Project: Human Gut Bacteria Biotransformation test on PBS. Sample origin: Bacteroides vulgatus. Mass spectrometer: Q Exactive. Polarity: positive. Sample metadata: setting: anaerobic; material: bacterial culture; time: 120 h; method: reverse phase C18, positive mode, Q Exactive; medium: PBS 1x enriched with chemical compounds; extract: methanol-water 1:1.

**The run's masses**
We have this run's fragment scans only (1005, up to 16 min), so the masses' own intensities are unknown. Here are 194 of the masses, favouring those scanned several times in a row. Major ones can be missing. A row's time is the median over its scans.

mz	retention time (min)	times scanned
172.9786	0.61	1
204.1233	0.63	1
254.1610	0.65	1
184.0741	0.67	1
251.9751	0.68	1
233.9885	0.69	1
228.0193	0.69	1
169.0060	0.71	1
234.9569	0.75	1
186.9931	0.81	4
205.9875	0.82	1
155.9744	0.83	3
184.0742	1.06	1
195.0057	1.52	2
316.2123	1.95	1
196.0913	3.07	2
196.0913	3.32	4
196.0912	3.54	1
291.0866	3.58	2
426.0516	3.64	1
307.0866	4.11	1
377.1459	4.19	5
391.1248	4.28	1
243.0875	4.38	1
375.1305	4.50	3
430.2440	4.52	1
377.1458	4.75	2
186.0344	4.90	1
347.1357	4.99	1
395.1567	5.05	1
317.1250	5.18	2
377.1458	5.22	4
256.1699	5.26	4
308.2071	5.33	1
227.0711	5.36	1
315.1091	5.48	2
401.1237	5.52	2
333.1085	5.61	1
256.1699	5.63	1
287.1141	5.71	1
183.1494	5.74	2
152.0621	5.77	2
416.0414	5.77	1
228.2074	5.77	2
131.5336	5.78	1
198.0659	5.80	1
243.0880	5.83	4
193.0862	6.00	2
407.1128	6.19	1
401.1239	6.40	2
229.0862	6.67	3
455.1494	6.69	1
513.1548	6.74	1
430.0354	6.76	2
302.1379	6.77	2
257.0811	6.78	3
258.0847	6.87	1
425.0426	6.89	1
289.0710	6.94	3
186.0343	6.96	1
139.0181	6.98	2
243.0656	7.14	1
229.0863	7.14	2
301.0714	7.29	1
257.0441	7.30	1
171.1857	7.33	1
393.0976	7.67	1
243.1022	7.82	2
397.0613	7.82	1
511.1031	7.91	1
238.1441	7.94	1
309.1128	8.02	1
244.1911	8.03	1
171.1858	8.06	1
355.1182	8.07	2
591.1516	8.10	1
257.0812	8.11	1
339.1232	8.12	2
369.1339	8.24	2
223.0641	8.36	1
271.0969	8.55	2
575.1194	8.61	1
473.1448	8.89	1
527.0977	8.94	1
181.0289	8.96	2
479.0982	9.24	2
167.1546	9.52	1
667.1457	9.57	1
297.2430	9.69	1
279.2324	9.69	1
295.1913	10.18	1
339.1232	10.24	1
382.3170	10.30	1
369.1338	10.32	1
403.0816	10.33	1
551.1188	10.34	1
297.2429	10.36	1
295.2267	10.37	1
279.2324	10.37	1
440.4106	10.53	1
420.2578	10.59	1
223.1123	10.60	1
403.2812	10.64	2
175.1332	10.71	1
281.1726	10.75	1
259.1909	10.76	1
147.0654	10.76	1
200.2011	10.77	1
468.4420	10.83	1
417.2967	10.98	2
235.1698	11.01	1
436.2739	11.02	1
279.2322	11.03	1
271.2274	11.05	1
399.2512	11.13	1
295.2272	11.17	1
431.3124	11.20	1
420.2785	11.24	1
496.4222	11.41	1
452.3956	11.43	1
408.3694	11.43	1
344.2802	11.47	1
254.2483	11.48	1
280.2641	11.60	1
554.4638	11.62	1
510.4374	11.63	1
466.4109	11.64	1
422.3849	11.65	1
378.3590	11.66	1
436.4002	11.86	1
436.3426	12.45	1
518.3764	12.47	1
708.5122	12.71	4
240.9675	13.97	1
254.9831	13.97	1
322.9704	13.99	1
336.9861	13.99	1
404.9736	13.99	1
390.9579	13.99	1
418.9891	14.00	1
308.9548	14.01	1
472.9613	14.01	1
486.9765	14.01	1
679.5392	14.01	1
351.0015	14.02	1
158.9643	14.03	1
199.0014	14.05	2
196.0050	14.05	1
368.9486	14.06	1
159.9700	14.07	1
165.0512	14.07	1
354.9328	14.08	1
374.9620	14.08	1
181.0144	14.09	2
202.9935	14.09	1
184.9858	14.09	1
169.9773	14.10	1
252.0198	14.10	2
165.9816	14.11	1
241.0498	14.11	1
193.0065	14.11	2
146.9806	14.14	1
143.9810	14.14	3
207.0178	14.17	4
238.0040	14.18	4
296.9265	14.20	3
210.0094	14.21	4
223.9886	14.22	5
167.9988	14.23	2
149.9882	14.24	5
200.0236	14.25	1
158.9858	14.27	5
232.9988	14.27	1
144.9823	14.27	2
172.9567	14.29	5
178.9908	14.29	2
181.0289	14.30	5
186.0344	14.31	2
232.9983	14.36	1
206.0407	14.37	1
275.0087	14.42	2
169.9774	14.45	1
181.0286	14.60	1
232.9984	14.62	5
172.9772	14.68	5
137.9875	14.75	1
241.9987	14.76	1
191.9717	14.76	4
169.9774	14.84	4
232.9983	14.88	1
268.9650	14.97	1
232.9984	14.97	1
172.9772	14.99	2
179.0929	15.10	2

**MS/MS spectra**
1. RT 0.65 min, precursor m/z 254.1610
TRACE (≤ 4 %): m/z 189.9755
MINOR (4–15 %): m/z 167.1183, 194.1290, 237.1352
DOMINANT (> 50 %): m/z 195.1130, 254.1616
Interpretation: Tentatively Verpacamide A, NC(N)=NCCCC1NC(=O)C2CCCN2C1=O or a related isomer (C11H19N5O2, [M+H]+).
Fragment ions:
167.1183: C9H15N2O+ (loss of C2H5N3O)
194.1290: C10H16N3O+ (loss of CH4N2O)
195.1130: C10H15N2O2+ (loss of CH5N3)
237.1352: C11H17N4O2+ (loss of NH3)
254.1616: precursor

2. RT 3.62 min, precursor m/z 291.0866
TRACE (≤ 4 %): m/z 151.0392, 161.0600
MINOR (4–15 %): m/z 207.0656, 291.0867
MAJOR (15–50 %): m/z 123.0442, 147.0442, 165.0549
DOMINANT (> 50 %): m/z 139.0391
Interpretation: Level 2: epicatechin | C15H14O6 | [M+H]+ | Oc1cc(O)c2c(c1)OC(c1ccc(O)c(O)c1)C(O)C2 Ambiguous: 3`,4,4`,5,7-Pentahydroxyflavan (Oc1cc(O)c2c(c1)OC(c1ccc(O)c(O)c1)CC2O) fits too.
Fragment ions:
123.0442: C7H7O2+ (loss of C8H8O4)
139.0391: C7H7O3+ (loss of C8H8O3)
147.0442: C9H7O2+ (loss of C6H8O4)
151.0392: C8H7O3+ (loss of C7H8O3)
161.0600: C10H9O2+ (loss of C5H6O4)
165.0549: C9H9O3+ (loss of C6H6O3)
207.0656: C11H11O4+ (loss of C4H4O2)
291.0867: precursor

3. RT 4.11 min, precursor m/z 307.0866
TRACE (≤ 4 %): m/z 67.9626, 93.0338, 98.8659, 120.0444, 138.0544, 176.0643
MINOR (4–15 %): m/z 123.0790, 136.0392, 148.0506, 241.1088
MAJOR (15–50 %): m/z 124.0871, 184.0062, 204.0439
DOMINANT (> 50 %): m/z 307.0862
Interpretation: [M+H]+ of C13H14N4O3S, probably Cc1cc(C)nc(NS(=O)(=O)c2ccc(NC=O)cc2)n1.
Ranked candidates for C13H14N4O3S [M+H]+:
Cc1cc(C)nc(NS(=O)(=O)c2ccc(NC=O)cc2)n1, p=0.72
other, p=0.28
Fragment ions:
93.0338: C6H5O+
120.0444: C7H6NO+ (*c1ccc(NC=O)cc1)
123.0790: C6H9N3+•
124.0871: C6H10N3+ (*Nc1nc(C)cc(C)n1)
136.0392: C7H6NO2+ (loss of C6H9N3OS)
138.0544: C7H8NO2+ (loss of C6H7N3OS)
148.0506: C7H6N3O+ (loss of C6H9NO2S)
184.0062: C7H6NO3S+ (*S(=O)(=O)c1ccc(NC=O)cc1)
204.0439: C6H10N3O3S+ (loss of C7H5N)
241.1088: C13H13N4O+ (loss of H2O2S)
307.0862: precursor

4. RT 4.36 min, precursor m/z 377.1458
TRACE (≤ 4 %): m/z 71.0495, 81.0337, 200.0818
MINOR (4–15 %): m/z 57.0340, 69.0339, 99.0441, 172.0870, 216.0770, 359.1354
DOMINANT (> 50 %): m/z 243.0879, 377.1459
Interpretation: Riboflavin, C17H20N4O6, [M+H]+, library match (level 2). SMILES OC(Cn1c2nc(=O)nc(O)c-2nc2cc(C)c(C)cc21)C(O)C(O)CO.
Fragment ions:
57.0340: C3H5O+
69.0339: C4H5O+
71.0495: C4H7O+
81.0337: C5H5O+
99.0441: C5H7O2+
172.0870: C10H10N3+
200.0818: C11H10N3O+ (loss of C6H11NO5)
216.0770: C11H10N3O2+ (loss of C6H11NO4)
243.0879: C12H11N4O2+ (*n1c2nc(=O)nc(O)c-2nc2cc(C)c(C)cc21)
359.1354: C17H19N4O5+ (loss of H2O)
377.1459: precursor

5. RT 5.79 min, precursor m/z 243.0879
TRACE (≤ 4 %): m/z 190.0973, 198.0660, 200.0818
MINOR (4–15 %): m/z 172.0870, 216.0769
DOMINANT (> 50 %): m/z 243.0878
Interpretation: C12H10N4O2, seen as [M+H]+. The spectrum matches lumichrome, Cc1cc2nc3nc(O)nc(O)c3nc2cc1C (MSI level 2).
Fragment ions:
172.0870: C10H10N3+ (loss of C2HNO2)
198.0660: C11H8N3O+ (loss of CH3NO)
200.0818: C11H10N3O+ (loss of HNCO)
216.0769: C11H10N3O2+ (loss of HCN)
243.0878: precursor

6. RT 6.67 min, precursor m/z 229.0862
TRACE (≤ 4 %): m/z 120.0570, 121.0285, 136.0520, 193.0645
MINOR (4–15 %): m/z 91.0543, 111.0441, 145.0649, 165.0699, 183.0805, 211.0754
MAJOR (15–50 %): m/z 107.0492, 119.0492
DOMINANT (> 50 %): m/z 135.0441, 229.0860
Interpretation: [M+H]+ of C14H12O3, probably O=C1C=C(C=Cc2ccc(O)cc2)C=C(O)C1. Likely class: Stilbenes.
Ranked candidates for C14H12O3 [M+H]+:
O=C1C=C(C=Cc2ccc(O)cc2)C=C(O)C1, p=0.75
other, p=0.25
Fragment ions:
91.0543: C7H7+ benzyl/tropylium
107.0492: C7H7O+ (loss of C7H6O2)
111.0441: C6H7O2+ (*C1=CC(=O)CC(O)=C1)
119.0492: C8H7O+ (*C=Cc1ccc(O)cc1)
135.0441: C8H7O2+ (*C=CC1=CC(=O)CC(O)=C1)
145.0649: C10H9O+ (loss of C4H4O2)
165.0699: C13H9+ (loss of CH2O2 + H2O)
183.0805: C13H11O+ (loss of CH2O2)
211.0754: C14H11O2+ (loss of H2O)
229.0860: precursor

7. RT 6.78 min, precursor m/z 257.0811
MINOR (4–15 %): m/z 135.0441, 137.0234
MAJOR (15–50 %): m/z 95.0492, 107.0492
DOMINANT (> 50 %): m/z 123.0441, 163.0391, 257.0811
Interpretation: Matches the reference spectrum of Dihydrodaidzein. Formula C15H12O4, ion [M+H]+, structure O=C1c2ccc(O)cc2OCC1c1ccc(O)cc1.
Fragment ions:
95.0492: C6H7O+ (*c1ccc(O)cc1)
107.0492: C7H7O+ (loss of C8H6O3)
123.0441: C7H7O2+ (loss of C8H6O2)
135.0441: C8H7O2+ (loss of C7H6O2)
137.0234: C7H5O3+ (loss of C8H8O)
163.0391: C9H7O3+ (*C1COc2cc(O)ccc2C1=O)
257.0811: precursor

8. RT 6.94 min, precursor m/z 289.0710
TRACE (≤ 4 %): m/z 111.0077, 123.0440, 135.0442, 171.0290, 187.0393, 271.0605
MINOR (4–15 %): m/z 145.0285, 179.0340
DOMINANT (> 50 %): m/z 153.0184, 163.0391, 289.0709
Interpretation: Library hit: Eriodictyol; C15H12O6; [M+H]+; O=C1CC(c2ccc(O)c(O)c2)Oc2cc(O)cc(O)c21. Could also be O=C1c2cc(O)cc(O)c2OCC1c1ccc(O)c(O)c1.
Fragment ions:
111.0077: C5H3O3+ (loss of C10H10O3)
123.0440: C7H7O2+ (loss of C8H6O4)
135.0442: C8H7O2+ (loss of C7H6O4)
145.0285: C9H5O2+ (loss of C6H8O4)
153.0184: C7H5O4+ (loss of C8H8O2)
163.0391: C9H7O3+ (loss of C6H6O3)
171.0290: C7H7O5+ (loss of C8H6O)
179.0340: C9H7O4+ (loss of C6H6O2)
187.0393: C11H7O3+ (loss of C4H6O3)
271.0605: C15H11O5+ (loss of H2O)
289.0709: precursor

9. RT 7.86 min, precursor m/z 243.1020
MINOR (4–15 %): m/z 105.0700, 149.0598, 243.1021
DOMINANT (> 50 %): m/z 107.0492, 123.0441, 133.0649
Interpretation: [M+H]+ of Equol (C15H14O3); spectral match. Oc1ccc(C2COc3cc(O)ccc3C2)cc1.
Fragment ions:
105.0700: C8H9+ (loss of C7H6O3)
107.0492: C7H7O+ hydroxybenzyl
123.0441: C7H7O2+ (loss of C8H8O)
133.0649: C9H9O+ (loss of C6H6O2)
149.0598: C9H9O2+ (*C1COc2cc(O)ccc2C1)
243.1021: precursor

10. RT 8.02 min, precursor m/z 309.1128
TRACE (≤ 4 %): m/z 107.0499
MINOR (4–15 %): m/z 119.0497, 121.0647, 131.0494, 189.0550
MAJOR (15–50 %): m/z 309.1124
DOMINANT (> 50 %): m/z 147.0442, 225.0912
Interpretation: [M+H]+ of Bisdemethoxycurcumin (C19H16O4); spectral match. O=C(C=Cc1ccc(O)cc1)CC(=O)C=Cc1ccc(O)cc1 The spectrum does not separate it from 5-hydroxy-1,7-bis(4-hydroxyphenyl)hepta-1,4,6-trien-3-one (O=C(C=Cc1ccc(O)cc1)C=C(O)C=Cc1ccc(O)cc1).
Fragment ions:
107.0499: C7H7O+
119.0497: C8H7O+ (loss of C11H10O3)
121.0647: C8H9O+ (loss of C11H8O3)
131.0494: C9H7O+ (loss of C10H10O3)
147.0442: C9H7O2+ (loss of C10H10O2)
189.0550: C11H9O3+ (loss of C8H8O)
225.0912: C15H13O2+ (loss of C4H4O2)
309.1124: precursor

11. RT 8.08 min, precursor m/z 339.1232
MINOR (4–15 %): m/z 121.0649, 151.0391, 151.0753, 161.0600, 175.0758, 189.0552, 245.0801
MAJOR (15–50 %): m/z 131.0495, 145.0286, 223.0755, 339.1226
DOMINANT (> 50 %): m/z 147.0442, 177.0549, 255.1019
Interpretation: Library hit: Demethoxycurcumin; C20H18O5; [M+H]+; COc1cc(C=CC(=O)CC(=O)C=Cc2ccc(O)cc2)ccc1O.
Fragment ions:
121.0649: C8H9O+ (*C=Cc1ccc(O)cc1)
131.0495: C9H7O+
145.0286: C9H5O2+ (loss of C11H14O3)
147.0442: C9H7O2+ coumaroyl acylium
151.0391: C8H7O3+ (loss of C12H12O2)
151.0753: C9H11O2+ (loss of C11H8O3)
161.0600: C10H9O2+ (*CC(=O)C=Cc1ccc(O)cc1)
175.0758: C11H11O2+ (loss of C9H8O3)
177.0549: C10H9O3+ feruloyl acylium
189.0552: C11H9O3+ (loss of C9H10O2)
223.0755: C15H11O2+ (loss of C5H8O3)
255.1019: C16H15O3+ (loss of C4H4O2)
339.1226: precursor

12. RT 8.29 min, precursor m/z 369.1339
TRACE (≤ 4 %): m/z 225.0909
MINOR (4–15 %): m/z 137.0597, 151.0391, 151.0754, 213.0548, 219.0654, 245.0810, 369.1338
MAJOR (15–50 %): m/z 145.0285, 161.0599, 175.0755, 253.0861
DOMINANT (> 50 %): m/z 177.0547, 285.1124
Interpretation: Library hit: curcumin; C21H20O6; [M+H]+; COc1cc(C=CC(=O)CC(=O)C=Cc2ccc(O)c(OC)c2)ccc1O. Alternative with the same formula: COc1ccc(C=CC(=O)CC(=O)C=Cc2cccc(O)c2OC)cc1O.
Fragment ions:
137.0597: C8H9O2+
145.0285: C9H5O2+
151.0391: C8H7O3+
151.0754: C9H11O2+
161.0599: C10H9O2+
175.0755: C11H11O2+ (loss of C10H10O4)
177.0547: C10H9O3+ (loss of C11H12O3)
213.0548: C13H9O3+ (loss of C8H12O3)
219.0654: C12H11O4+ (loss of C9H10O2)
225.0909: C15H13O2+ (loss of C6H8O4)
245.0810: C14H13O4+ (loss of C7H8O2)
253.0861: C16H13O3+ (loss of C5H8O3)
285.1124: C17H17O4+ (loss of C4H4O2)
369.1338: precursor

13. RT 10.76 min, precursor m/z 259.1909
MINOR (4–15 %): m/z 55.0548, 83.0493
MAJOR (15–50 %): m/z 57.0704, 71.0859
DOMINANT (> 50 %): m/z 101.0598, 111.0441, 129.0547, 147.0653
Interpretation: Likely Mono(2-ethylhexyl) adipate, CCCCC(CC)COC(=O)CCCCC(=O)O or a close isomer (C14H26O4, [M+H]+).
Ranked candidates for C14H26O4 [M+H]+:
Mono(2-ethylhexyl) adipate, CCCCC(CC)COC(=O)CCCCC(=O)O, p=0.40
Diisobutyl adipate, CC(C)COC(=O)CCCCC(=O)OCC(C)C, p=0.04
other, p=0.56
Fragment ions:
55.0548: C4H7+
57.0704: C4H9+
71.0859: C5H11+ (loss of C9H16O4)
83.0493: C5H7O+ (loss of C9H20O3)
101.0598: C5H9O2+ (loss of C9H18O2)
111.0441: C6H7O2+
129.0547: C6H9O3+ (loss of C8H18O)
147.0653: C6H11O4+ (loss of C8H16)

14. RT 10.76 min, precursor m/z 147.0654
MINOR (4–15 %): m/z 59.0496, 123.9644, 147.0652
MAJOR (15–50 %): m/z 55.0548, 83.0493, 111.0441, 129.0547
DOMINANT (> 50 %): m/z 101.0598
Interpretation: Level 2: adipic acid | C6H10O4 | [M+H]+ | O=C(O)CCCCC(=O)O.
Fragment ions:
55.0548: C4H7+ (loss of C2H4O4)
59.0496: C3H7O+ (loss of C3H4O3)
83.0493: C5H7O+ (loss of CH2O2 + H2O)
101.0598: C5H9O2+ (loss of CH2O2)
111.0441: C6H7O2+ (loss of 2 H2O)
129.0547: C6H9O3+ (loss of H2O)
147.0652: precursor

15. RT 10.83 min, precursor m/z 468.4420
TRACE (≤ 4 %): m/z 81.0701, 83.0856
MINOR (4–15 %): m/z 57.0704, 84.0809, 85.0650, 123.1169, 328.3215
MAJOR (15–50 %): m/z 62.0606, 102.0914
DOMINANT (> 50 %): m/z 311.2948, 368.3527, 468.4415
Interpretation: Likely CCCCCCCCCCCCCCCCCC(=O)OCCN1C(C)(C)CC(O)CC1(C)C or a close isomer (C29H57NO3, [M+H]+).
Fragment ions:
57.0704: C4H9+
62.0606: C2H8NO+
81.0701: C6H9+
84.0809: C5H10N+
85.0650: C5H9O+
102.0914: C5H12NO+
123.1169: C9H15+
311.2948: C20H39O2+ (loss of C9H19NO)
328.3215: C20H42NO2+ (loss of C9H16O)
368.3527: C23H46NO2+ (loss of C6H12O)
468.4415: precursor

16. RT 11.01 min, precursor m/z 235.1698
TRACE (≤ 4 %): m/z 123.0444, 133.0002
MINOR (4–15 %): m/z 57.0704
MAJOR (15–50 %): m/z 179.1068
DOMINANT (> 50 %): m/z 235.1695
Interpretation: [M+H]+ of C15H22O2, probably 3,5-Ditert-butyl-4-hydroxybenzaldehyde, CC(C)(C)c1cc(C=O)cc(C(C)(C)C)c1O.
Ranked candidates for C15H22O2 [M+H]+:
3,5-Ditert-butyl-4-hydroxybenzaldehyde, CC(C)(C)c1cc(C=O)cc(C(C)(C)C)c1O, p=0.88
3,5-Di-tert-butylsalicylaldehyde, CC(C)(C)c1cc(C=O)c(O)c(C(C)(C)C)c1, p=0.06
other, p=0.06
Fragment ions:
57.0704: C4H9+ (*C(C)(C)C)
179.1068: C11H15O2+ (*c1cc(C=O)cc(C(C)(C)C)c1O)
235.1695: precursor

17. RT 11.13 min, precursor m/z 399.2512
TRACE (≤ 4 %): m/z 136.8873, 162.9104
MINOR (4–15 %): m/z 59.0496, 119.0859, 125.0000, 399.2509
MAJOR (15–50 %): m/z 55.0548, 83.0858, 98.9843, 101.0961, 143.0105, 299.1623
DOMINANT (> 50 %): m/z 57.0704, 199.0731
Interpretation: [M+H]+ of C18H39O7P: Tri(butoxyethyl)phosphate, CCCCOCCOP(=O)(OCCOCCCC)OCCOCCCC.
Ranked candidates for C18H39O7P [M+H]+:
Tri(butoxyethyl)phosphate, CCCCOCCOP(=O)(OCCOCCCC)OCCOCCCC, p=0.97
other, p=0.03
Fragment ions:
55.0548: C4H7+
57.0704: C4H9+ (*CCCC)
59.0496: C3H7O+
83.0858: C6H11+
98.9843: H4O4P+
101.0961: C6H13O+ (*CCOCCCC)
119.0859: C9H11+
125.0000: C2H6O4P+
143.0105: C2H8O5P+
199.0731: C6H16O5P+
299.1623: C12H28O6P+ (*OP(=O)(OCCOCCCC)OCCOCCCC)
399.2509: precursor

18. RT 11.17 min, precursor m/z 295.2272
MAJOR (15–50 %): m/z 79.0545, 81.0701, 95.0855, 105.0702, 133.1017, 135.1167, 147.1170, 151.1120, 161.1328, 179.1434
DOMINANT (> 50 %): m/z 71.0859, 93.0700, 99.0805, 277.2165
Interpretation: A weak lead: FA 18:3;O, C18H30O3, [M+H]+.
Fragment ions:
71.0859: C5H11+
79.0545: C6H7+
81.0701: C6H9+
93.0700: C7H9+
95.0855: C7H11+
99.0805: C6H11O+ (loss of C12H20O2)
105.0702: C8H9+ (loss of C10H22O3)
133.1017: C10H13+ (loss of C8H18O3)
135.1167: C10H15+ (loss of C8H16O3)
147.1170: C11H15+ (loss of C7H16O3)
151.1120: C10H15O+ (loss of C8H16O2)
161.1328: C12H17+ (loss of C6H14O3)
179.1434: C12H19O+ (loss of C6H12O2)
277.2165: C18H29O2+ (loss of H2O)

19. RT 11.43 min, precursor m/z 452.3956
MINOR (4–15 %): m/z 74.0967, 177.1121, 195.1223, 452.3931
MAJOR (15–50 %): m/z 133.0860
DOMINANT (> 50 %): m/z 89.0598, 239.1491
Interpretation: Likely CCCCCCCCCCCCCCOCCOCCOCCOCCOCCO or a close isomer (C24H50O6, [M+NH4]+). Likely class: Organooxygen compounds.
Fragment ions:
195.1223: C8H19O5+
239.1491: C10H23O6+
452.3931: precursor

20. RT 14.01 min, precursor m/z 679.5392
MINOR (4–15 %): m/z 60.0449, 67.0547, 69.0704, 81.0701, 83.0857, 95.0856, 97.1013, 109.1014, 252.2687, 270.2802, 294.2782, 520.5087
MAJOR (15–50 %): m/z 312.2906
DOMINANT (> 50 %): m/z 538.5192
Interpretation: Likely the lipid PE-Cer 34:0;O3 (C36H75N2O7P, [M+H]+).
Fragment ions:
60.0449: C2H6NO+
67.0547: C5H7+
69.0704: C5H9+
81.0701: C6H9+
83.0857: C6H11+
95.0856: C7H11+
97.1013: C7H13+
109.1014: C8H13+
252.2687: C17H34N+
270.2802: C17H36NO+
312.2906: C19H38NO2+
520.5087: C34H66NO2+
538.5192: C34H68NO3+ (loss of C2H8NO4P)

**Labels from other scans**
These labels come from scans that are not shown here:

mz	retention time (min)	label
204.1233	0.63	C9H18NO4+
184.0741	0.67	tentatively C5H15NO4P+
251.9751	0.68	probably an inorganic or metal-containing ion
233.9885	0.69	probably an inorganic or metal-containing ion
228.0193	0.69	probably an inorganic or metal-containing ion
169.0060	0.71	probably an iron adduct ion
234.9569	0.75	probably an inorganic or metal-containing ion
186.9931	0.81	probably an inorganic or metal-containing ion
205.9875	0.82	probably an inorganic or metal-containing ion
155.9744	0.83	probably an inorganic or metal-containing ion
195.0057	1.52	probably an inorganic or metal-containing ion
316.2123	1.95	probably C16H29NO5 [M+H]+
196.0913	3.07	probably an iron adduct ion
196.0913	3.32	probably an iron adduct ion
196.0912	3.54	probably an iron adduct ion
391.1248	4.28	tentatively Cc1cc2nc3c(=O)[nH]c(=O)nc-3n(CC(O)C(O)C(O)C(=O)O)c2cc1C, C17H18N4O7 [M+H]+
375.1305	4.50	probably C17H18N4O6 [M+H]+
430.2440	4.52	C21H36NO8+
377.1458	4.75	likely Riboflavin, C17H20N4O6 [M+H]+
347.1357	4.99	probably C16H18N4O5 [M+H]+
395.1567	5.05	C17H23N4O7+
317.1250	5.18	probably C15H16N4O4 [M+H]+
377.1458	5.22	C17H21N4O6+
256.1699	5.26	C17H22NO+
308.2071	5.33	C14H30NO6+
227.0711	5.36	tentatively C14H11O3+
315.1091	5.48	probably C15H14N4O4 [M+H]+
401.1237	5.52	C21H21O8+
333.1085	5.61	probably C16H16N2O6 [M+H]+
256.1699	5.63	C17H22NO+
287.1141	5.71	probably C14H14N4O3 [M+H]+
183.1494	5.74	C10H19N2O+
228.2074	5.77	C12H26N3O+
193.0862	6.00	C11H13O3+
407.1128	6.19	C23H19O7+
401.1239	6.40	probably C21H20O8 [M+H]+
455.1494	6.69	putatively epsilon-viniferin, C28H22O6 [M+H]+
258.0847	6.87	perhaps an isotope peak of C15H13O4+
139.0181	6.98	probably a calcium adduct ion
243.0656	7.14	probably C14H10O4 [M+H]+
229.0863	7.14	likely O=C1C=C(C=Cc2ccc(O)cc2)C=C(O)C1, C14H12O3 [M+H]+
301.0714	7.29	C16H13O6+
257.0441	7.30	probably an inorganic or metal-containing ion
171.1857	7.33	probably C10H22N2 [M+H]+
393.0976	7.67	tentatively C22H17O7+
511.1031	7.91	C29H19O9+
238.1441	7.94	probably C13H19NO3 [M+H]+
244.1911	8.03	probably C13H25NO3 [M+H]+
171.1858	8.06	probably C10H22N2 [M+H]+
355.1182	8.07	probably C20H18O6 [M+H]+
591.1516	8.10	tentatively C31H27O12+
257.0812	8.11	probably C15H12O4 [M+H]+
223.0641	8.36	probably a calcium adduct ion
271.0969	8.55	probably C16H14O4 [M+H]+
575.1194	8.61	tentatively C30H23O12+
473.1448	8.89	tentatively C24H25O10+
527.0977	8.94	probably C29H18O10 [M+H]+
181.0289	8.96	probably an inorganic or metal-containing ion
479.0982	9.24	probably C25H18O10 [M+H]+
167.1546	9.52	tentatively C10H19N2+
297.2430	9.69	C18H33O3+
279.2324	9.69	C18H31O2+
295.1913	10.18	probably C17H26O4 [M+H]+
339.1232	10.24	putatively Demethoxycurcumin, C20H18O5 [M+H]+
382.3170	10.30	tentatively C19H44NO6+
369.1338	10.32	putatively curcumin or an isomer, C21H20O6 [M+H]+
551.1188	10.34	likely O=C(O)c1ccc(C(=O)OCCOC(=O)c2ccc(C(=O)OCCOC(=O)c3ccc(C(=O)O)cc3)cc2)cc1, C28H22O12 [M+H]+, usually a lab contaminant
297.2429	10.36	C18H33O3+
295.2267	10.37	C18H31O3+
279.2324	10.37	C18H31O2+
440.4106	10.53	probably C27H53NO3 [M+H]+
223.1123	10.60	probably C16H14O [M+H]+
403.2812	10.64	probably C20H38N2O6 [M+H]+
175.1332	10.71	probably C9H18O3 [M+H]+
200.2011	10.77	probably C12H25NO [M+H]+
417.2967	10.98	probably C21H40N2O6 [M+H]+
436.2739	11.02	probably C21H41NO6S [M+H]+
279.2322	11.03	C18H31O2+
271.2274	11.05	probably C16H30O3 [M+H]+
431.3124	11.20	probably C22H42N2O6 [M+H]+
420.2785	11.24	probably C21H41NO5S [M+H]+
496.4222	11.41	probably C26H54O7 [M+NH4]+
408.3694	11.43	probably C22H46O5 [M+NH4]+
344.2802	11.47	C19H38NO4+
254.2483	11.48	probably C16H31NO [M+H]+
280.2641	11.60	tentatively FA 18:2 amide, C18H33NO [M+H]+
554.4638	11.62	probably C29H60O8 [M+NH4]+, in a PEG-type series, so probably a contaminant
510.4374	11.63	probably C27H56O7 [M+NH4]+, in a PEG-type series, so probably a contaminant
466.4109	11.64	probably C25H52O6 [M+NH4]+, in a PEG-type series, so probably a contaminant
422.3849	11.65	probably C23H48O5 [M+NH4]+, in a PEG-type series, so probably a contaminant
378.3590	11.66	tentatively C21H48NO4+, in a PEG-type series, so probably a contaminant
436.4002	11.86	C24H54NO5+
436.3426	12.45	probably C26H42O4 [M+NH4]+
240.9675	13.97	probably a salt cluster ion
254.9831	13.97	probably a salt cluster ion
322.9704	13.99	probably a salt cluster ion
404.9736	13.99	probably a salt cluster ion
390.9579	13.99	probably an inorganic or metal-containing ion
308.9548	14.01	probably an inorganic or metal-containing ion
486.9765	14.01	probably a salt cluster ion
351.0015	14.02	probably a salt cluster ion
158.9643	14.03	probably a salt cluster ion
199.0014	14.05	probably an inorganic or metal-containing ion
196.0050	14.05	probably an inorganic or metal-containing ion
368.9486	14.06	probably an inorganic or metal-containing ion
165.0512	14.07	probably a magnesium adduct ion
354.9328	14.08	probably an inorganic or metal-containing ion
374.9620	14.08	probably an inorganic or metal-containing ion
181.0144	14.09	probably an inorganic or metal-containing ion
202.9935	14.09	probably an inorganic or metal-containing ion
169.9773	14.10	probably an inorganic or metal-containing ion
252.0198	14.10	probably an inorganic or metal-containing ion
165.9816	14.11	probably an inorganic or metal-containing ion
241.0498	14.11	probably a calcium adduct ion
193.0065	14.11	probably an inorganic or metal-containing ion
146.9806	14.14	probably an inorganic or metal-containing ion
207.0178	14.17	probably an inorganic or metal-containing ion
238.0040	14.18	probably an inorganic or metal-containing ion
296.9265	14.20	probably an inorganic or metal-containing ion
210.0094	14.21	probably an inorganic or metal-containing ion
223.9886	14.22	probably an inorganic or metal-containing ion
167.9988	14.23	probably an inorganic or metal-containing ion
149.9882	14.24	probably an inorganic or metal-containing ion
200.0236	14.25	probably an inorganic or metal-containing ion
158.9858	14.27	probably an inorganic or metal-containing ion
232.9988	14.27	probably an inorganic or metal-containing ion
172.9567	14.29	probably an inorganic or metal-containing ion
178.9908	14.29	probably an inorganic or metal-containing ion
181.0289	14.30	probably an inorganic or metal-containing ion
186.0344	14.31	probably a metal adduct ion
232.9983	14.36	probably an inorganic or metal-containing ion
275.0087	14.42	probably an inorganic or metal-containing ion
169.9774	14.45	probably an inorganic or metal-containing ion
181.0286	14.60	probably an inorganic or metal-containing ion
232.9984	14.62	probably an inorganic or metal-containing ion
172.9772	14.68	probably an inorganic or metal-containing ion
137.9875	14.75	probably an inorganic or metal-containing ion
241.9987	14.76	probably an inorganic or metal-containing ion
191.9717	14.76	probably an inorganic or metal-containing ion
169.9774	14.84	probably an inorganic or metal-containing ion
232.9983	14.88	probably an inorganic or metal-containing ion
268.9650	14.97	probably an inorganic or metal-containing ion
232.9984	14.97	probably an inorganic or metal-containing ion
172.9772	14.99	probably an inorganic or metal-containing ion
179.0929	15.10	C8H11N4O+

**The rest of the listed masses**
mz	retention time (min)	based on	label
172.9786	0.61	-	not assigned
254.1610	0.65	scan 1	tentatively Verpacamide A or an isomer, C11H19N5O2 [M+H]+
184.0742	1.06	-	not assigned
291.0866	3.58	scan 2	putatively epicatechin or an isomer, C15H14O6 [M+H]+
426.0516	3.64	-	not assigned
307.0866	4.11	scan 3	likely Cc1cc(C)nc(NS(=O)(=O)c2ccc(NC=O)cc2)n1, C13H14N4O3S [M+H]+
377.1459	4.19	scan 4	putatively Riboflavin, C17H20N4O6 [M+H]+
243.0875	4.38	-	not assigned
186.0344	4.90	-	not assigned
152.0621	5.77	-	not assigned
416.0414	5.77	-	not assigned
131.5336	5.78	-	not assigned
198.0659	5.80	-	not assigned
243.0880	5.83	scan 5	putatively lumichrome, C12H10N4O2 [M+H]+
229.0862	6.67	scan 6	likely O=C1C=C(C=Cc2ccc(O)cc2)C=C(O)C1, C14H12O3 [M+H]+
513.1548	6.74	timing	probably [2M+H]+ of the molecule that gives 257.0811 (putatively Dihydrodaidzein)
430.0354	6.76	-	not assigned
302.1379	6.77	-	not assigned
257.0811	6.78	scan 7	putatively Dihydrodaidzein, C15H12O4 [M+H]+
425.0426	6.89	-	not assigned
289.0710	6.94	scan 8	putatively Eriodictyol or an isomer, C15H12O6 [M+H]+
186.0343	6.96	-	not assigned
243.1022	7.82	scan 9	putatively Equol, C15H14O3 [M+H]+
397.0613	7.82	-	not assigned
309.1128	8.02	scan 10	putatively Bisdemethoxycurcumin or an isomer, C19H16O4 [M+H]+
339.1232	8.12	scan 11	putatively Demethoxycurcumin, C20H18O5 [M+H]+
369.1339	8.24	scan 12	putatively curcumin or an isomer, C21H20O6 [M+H]+
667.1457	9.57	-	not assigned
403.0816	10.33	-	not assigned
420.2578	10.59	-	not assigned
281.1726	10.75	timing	probably [M+Na]+ of the molecule that gives 259.1909 (likely Mono(2-ethylhexyl) adipate or an isomer), usually a lab contaminant
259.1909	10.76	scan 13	likely Mono(2-ethylhexyl) adipate or an isomer, C14H26O4 [M+H]+, usually a lab contaminant
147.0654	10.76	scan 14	putatively adipic acid, C6H10O4 [M+H]+
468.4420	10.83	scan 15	likely CCCCCCCCCCCCCCCCCC(=O)OCCN1C(C)(C)CC(O)CC1(C)C or an isomer, C29H57NO3 [M+H]+, usually a lab contaminant
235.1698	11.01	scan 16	likely 3,5-Ditert-butyl-4-hydroxybenzaldehyde, C15H22O2 [M+H]+, usually a lab contaminant
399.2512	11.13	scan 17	Tri(butoxyethyl)phosphate, C18H39O7P [M+H]+, usually a lab contaminant
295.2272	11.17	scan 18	tentatively FA 18:3;O, C18H30O3 [M+H]+
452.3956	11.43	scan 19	likely CCCCCCCCCCCCCCOCCOCCOCCOCCOCCO or an isomer, C24H50O6 [M+NH4]+, usually a lab contaminant
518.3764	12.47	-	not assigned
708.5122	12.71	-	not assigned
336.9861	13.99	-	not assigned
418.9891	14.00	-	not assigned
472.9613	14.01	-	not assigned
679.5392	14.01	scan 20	likely PE-Cer 34:0;O3, C36H75N2O7P [M+H]+
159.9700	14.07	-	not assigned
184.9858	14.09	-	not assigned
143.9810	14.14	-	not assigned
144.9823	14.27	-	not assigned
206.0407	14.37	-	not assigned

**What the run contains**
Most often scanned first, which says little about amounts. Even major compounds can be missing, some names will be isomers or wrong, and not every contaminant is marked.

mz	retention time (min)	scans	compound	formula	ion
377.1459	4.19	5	putatively Riboflavin	C17H20N4O6	[M+H]+
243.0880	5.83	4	putatively lumichrome	C12H10N4O2	[M+H]+
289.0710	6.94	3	putatively Eriodictyol or an isomer	C15H12O6	[M+H]+
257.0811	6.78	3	putatively Dihydrodaidzein	C15H12O4	[M+H]+
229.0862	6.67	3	likely O=C1C=C(C=Cc2ccc(O)cc2)C=C(O)C1	C14H12O3	[M+H]+
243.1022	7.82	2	putatively Equol	C15H14O3	[M+H]+
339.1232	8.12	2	putatively Demethoxycurcumin	C20H18O5	[M+H]+
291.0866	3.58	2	putatively epicatechin or an isomer	C15H14O6	[M+H]+
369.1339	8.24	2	putatively curcumin or an isomer	C21H20O6	[M+H]+
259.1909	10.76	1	likely Mono(2-ethylhexyl) adipate or an isomer, usually a lab contaminant	C14H26O4	[M+H]+
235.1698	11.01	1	likely 3,5-Ditert-butyl-4-hydroxybenzaldehyde, usually a lab contaminant	C15H22O2	[M+H]+
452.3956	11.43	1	likely CCCCCCCCCCCCCCOCCOCCOCCOCCOCCO or an isomer, usually a lab contaminant	C24H50O6	[M+NH4]+
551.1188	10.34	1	likely O=C(O)c1ccc(C(=O)OCCOC(=O)c2ccc(C(=O)OCCOC(=O)c3ccc(C(=O)O)cc3)cc2)cc1, usually a lab contaminant	C28H22O12	[M+H]+
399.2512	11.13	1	Tri(butoxyethyl)phosphate, usually a lab contaminant	C18H39O7P	[M+H]+
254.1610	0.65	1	tentatively Verpacamide A or an isomer	C11H19N5O2	[M+H]+
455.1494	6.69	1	putatively epsilon-viniferin	C28H22O6	[M+H]+
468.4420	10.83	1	likely CCCCCCCCCCCCCCCCCC(=O)OCCN1C(C)(C)CC(O)CC1(C)C or an isomer, usually a lab contaminant	C29H57NO3	[M+H]+
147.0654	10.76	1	putatively adipic acid	C6H10O4	[M+H]+
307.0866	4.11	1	likely Cc1cc(C)nc(NS(=O)(=O)c2ccc(NC=O)cc2)n1	C13H14N4O3S	[M+H]+
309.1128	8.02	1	putatively Bisdemethoxycurcumin or an isomer	C19H16O4	[M+H]+
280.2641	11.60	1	tentatively FA 18:2 amide	C18H33NO	[M+H]+
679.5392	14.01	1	likely PE-Cer 34:0;O3	C36H75N2O7P	[M+H]+
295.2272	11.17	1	tentatively FA 18:3;O	C18H30O3	[M+H]+
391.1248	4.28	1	tentatively Cc1cc2nc3c(=O)[nH]c(=O)nc-3n(CC(O)C(O)C(O)C(=O)O)c2cc1C	C17H18N4O7	[M+H]+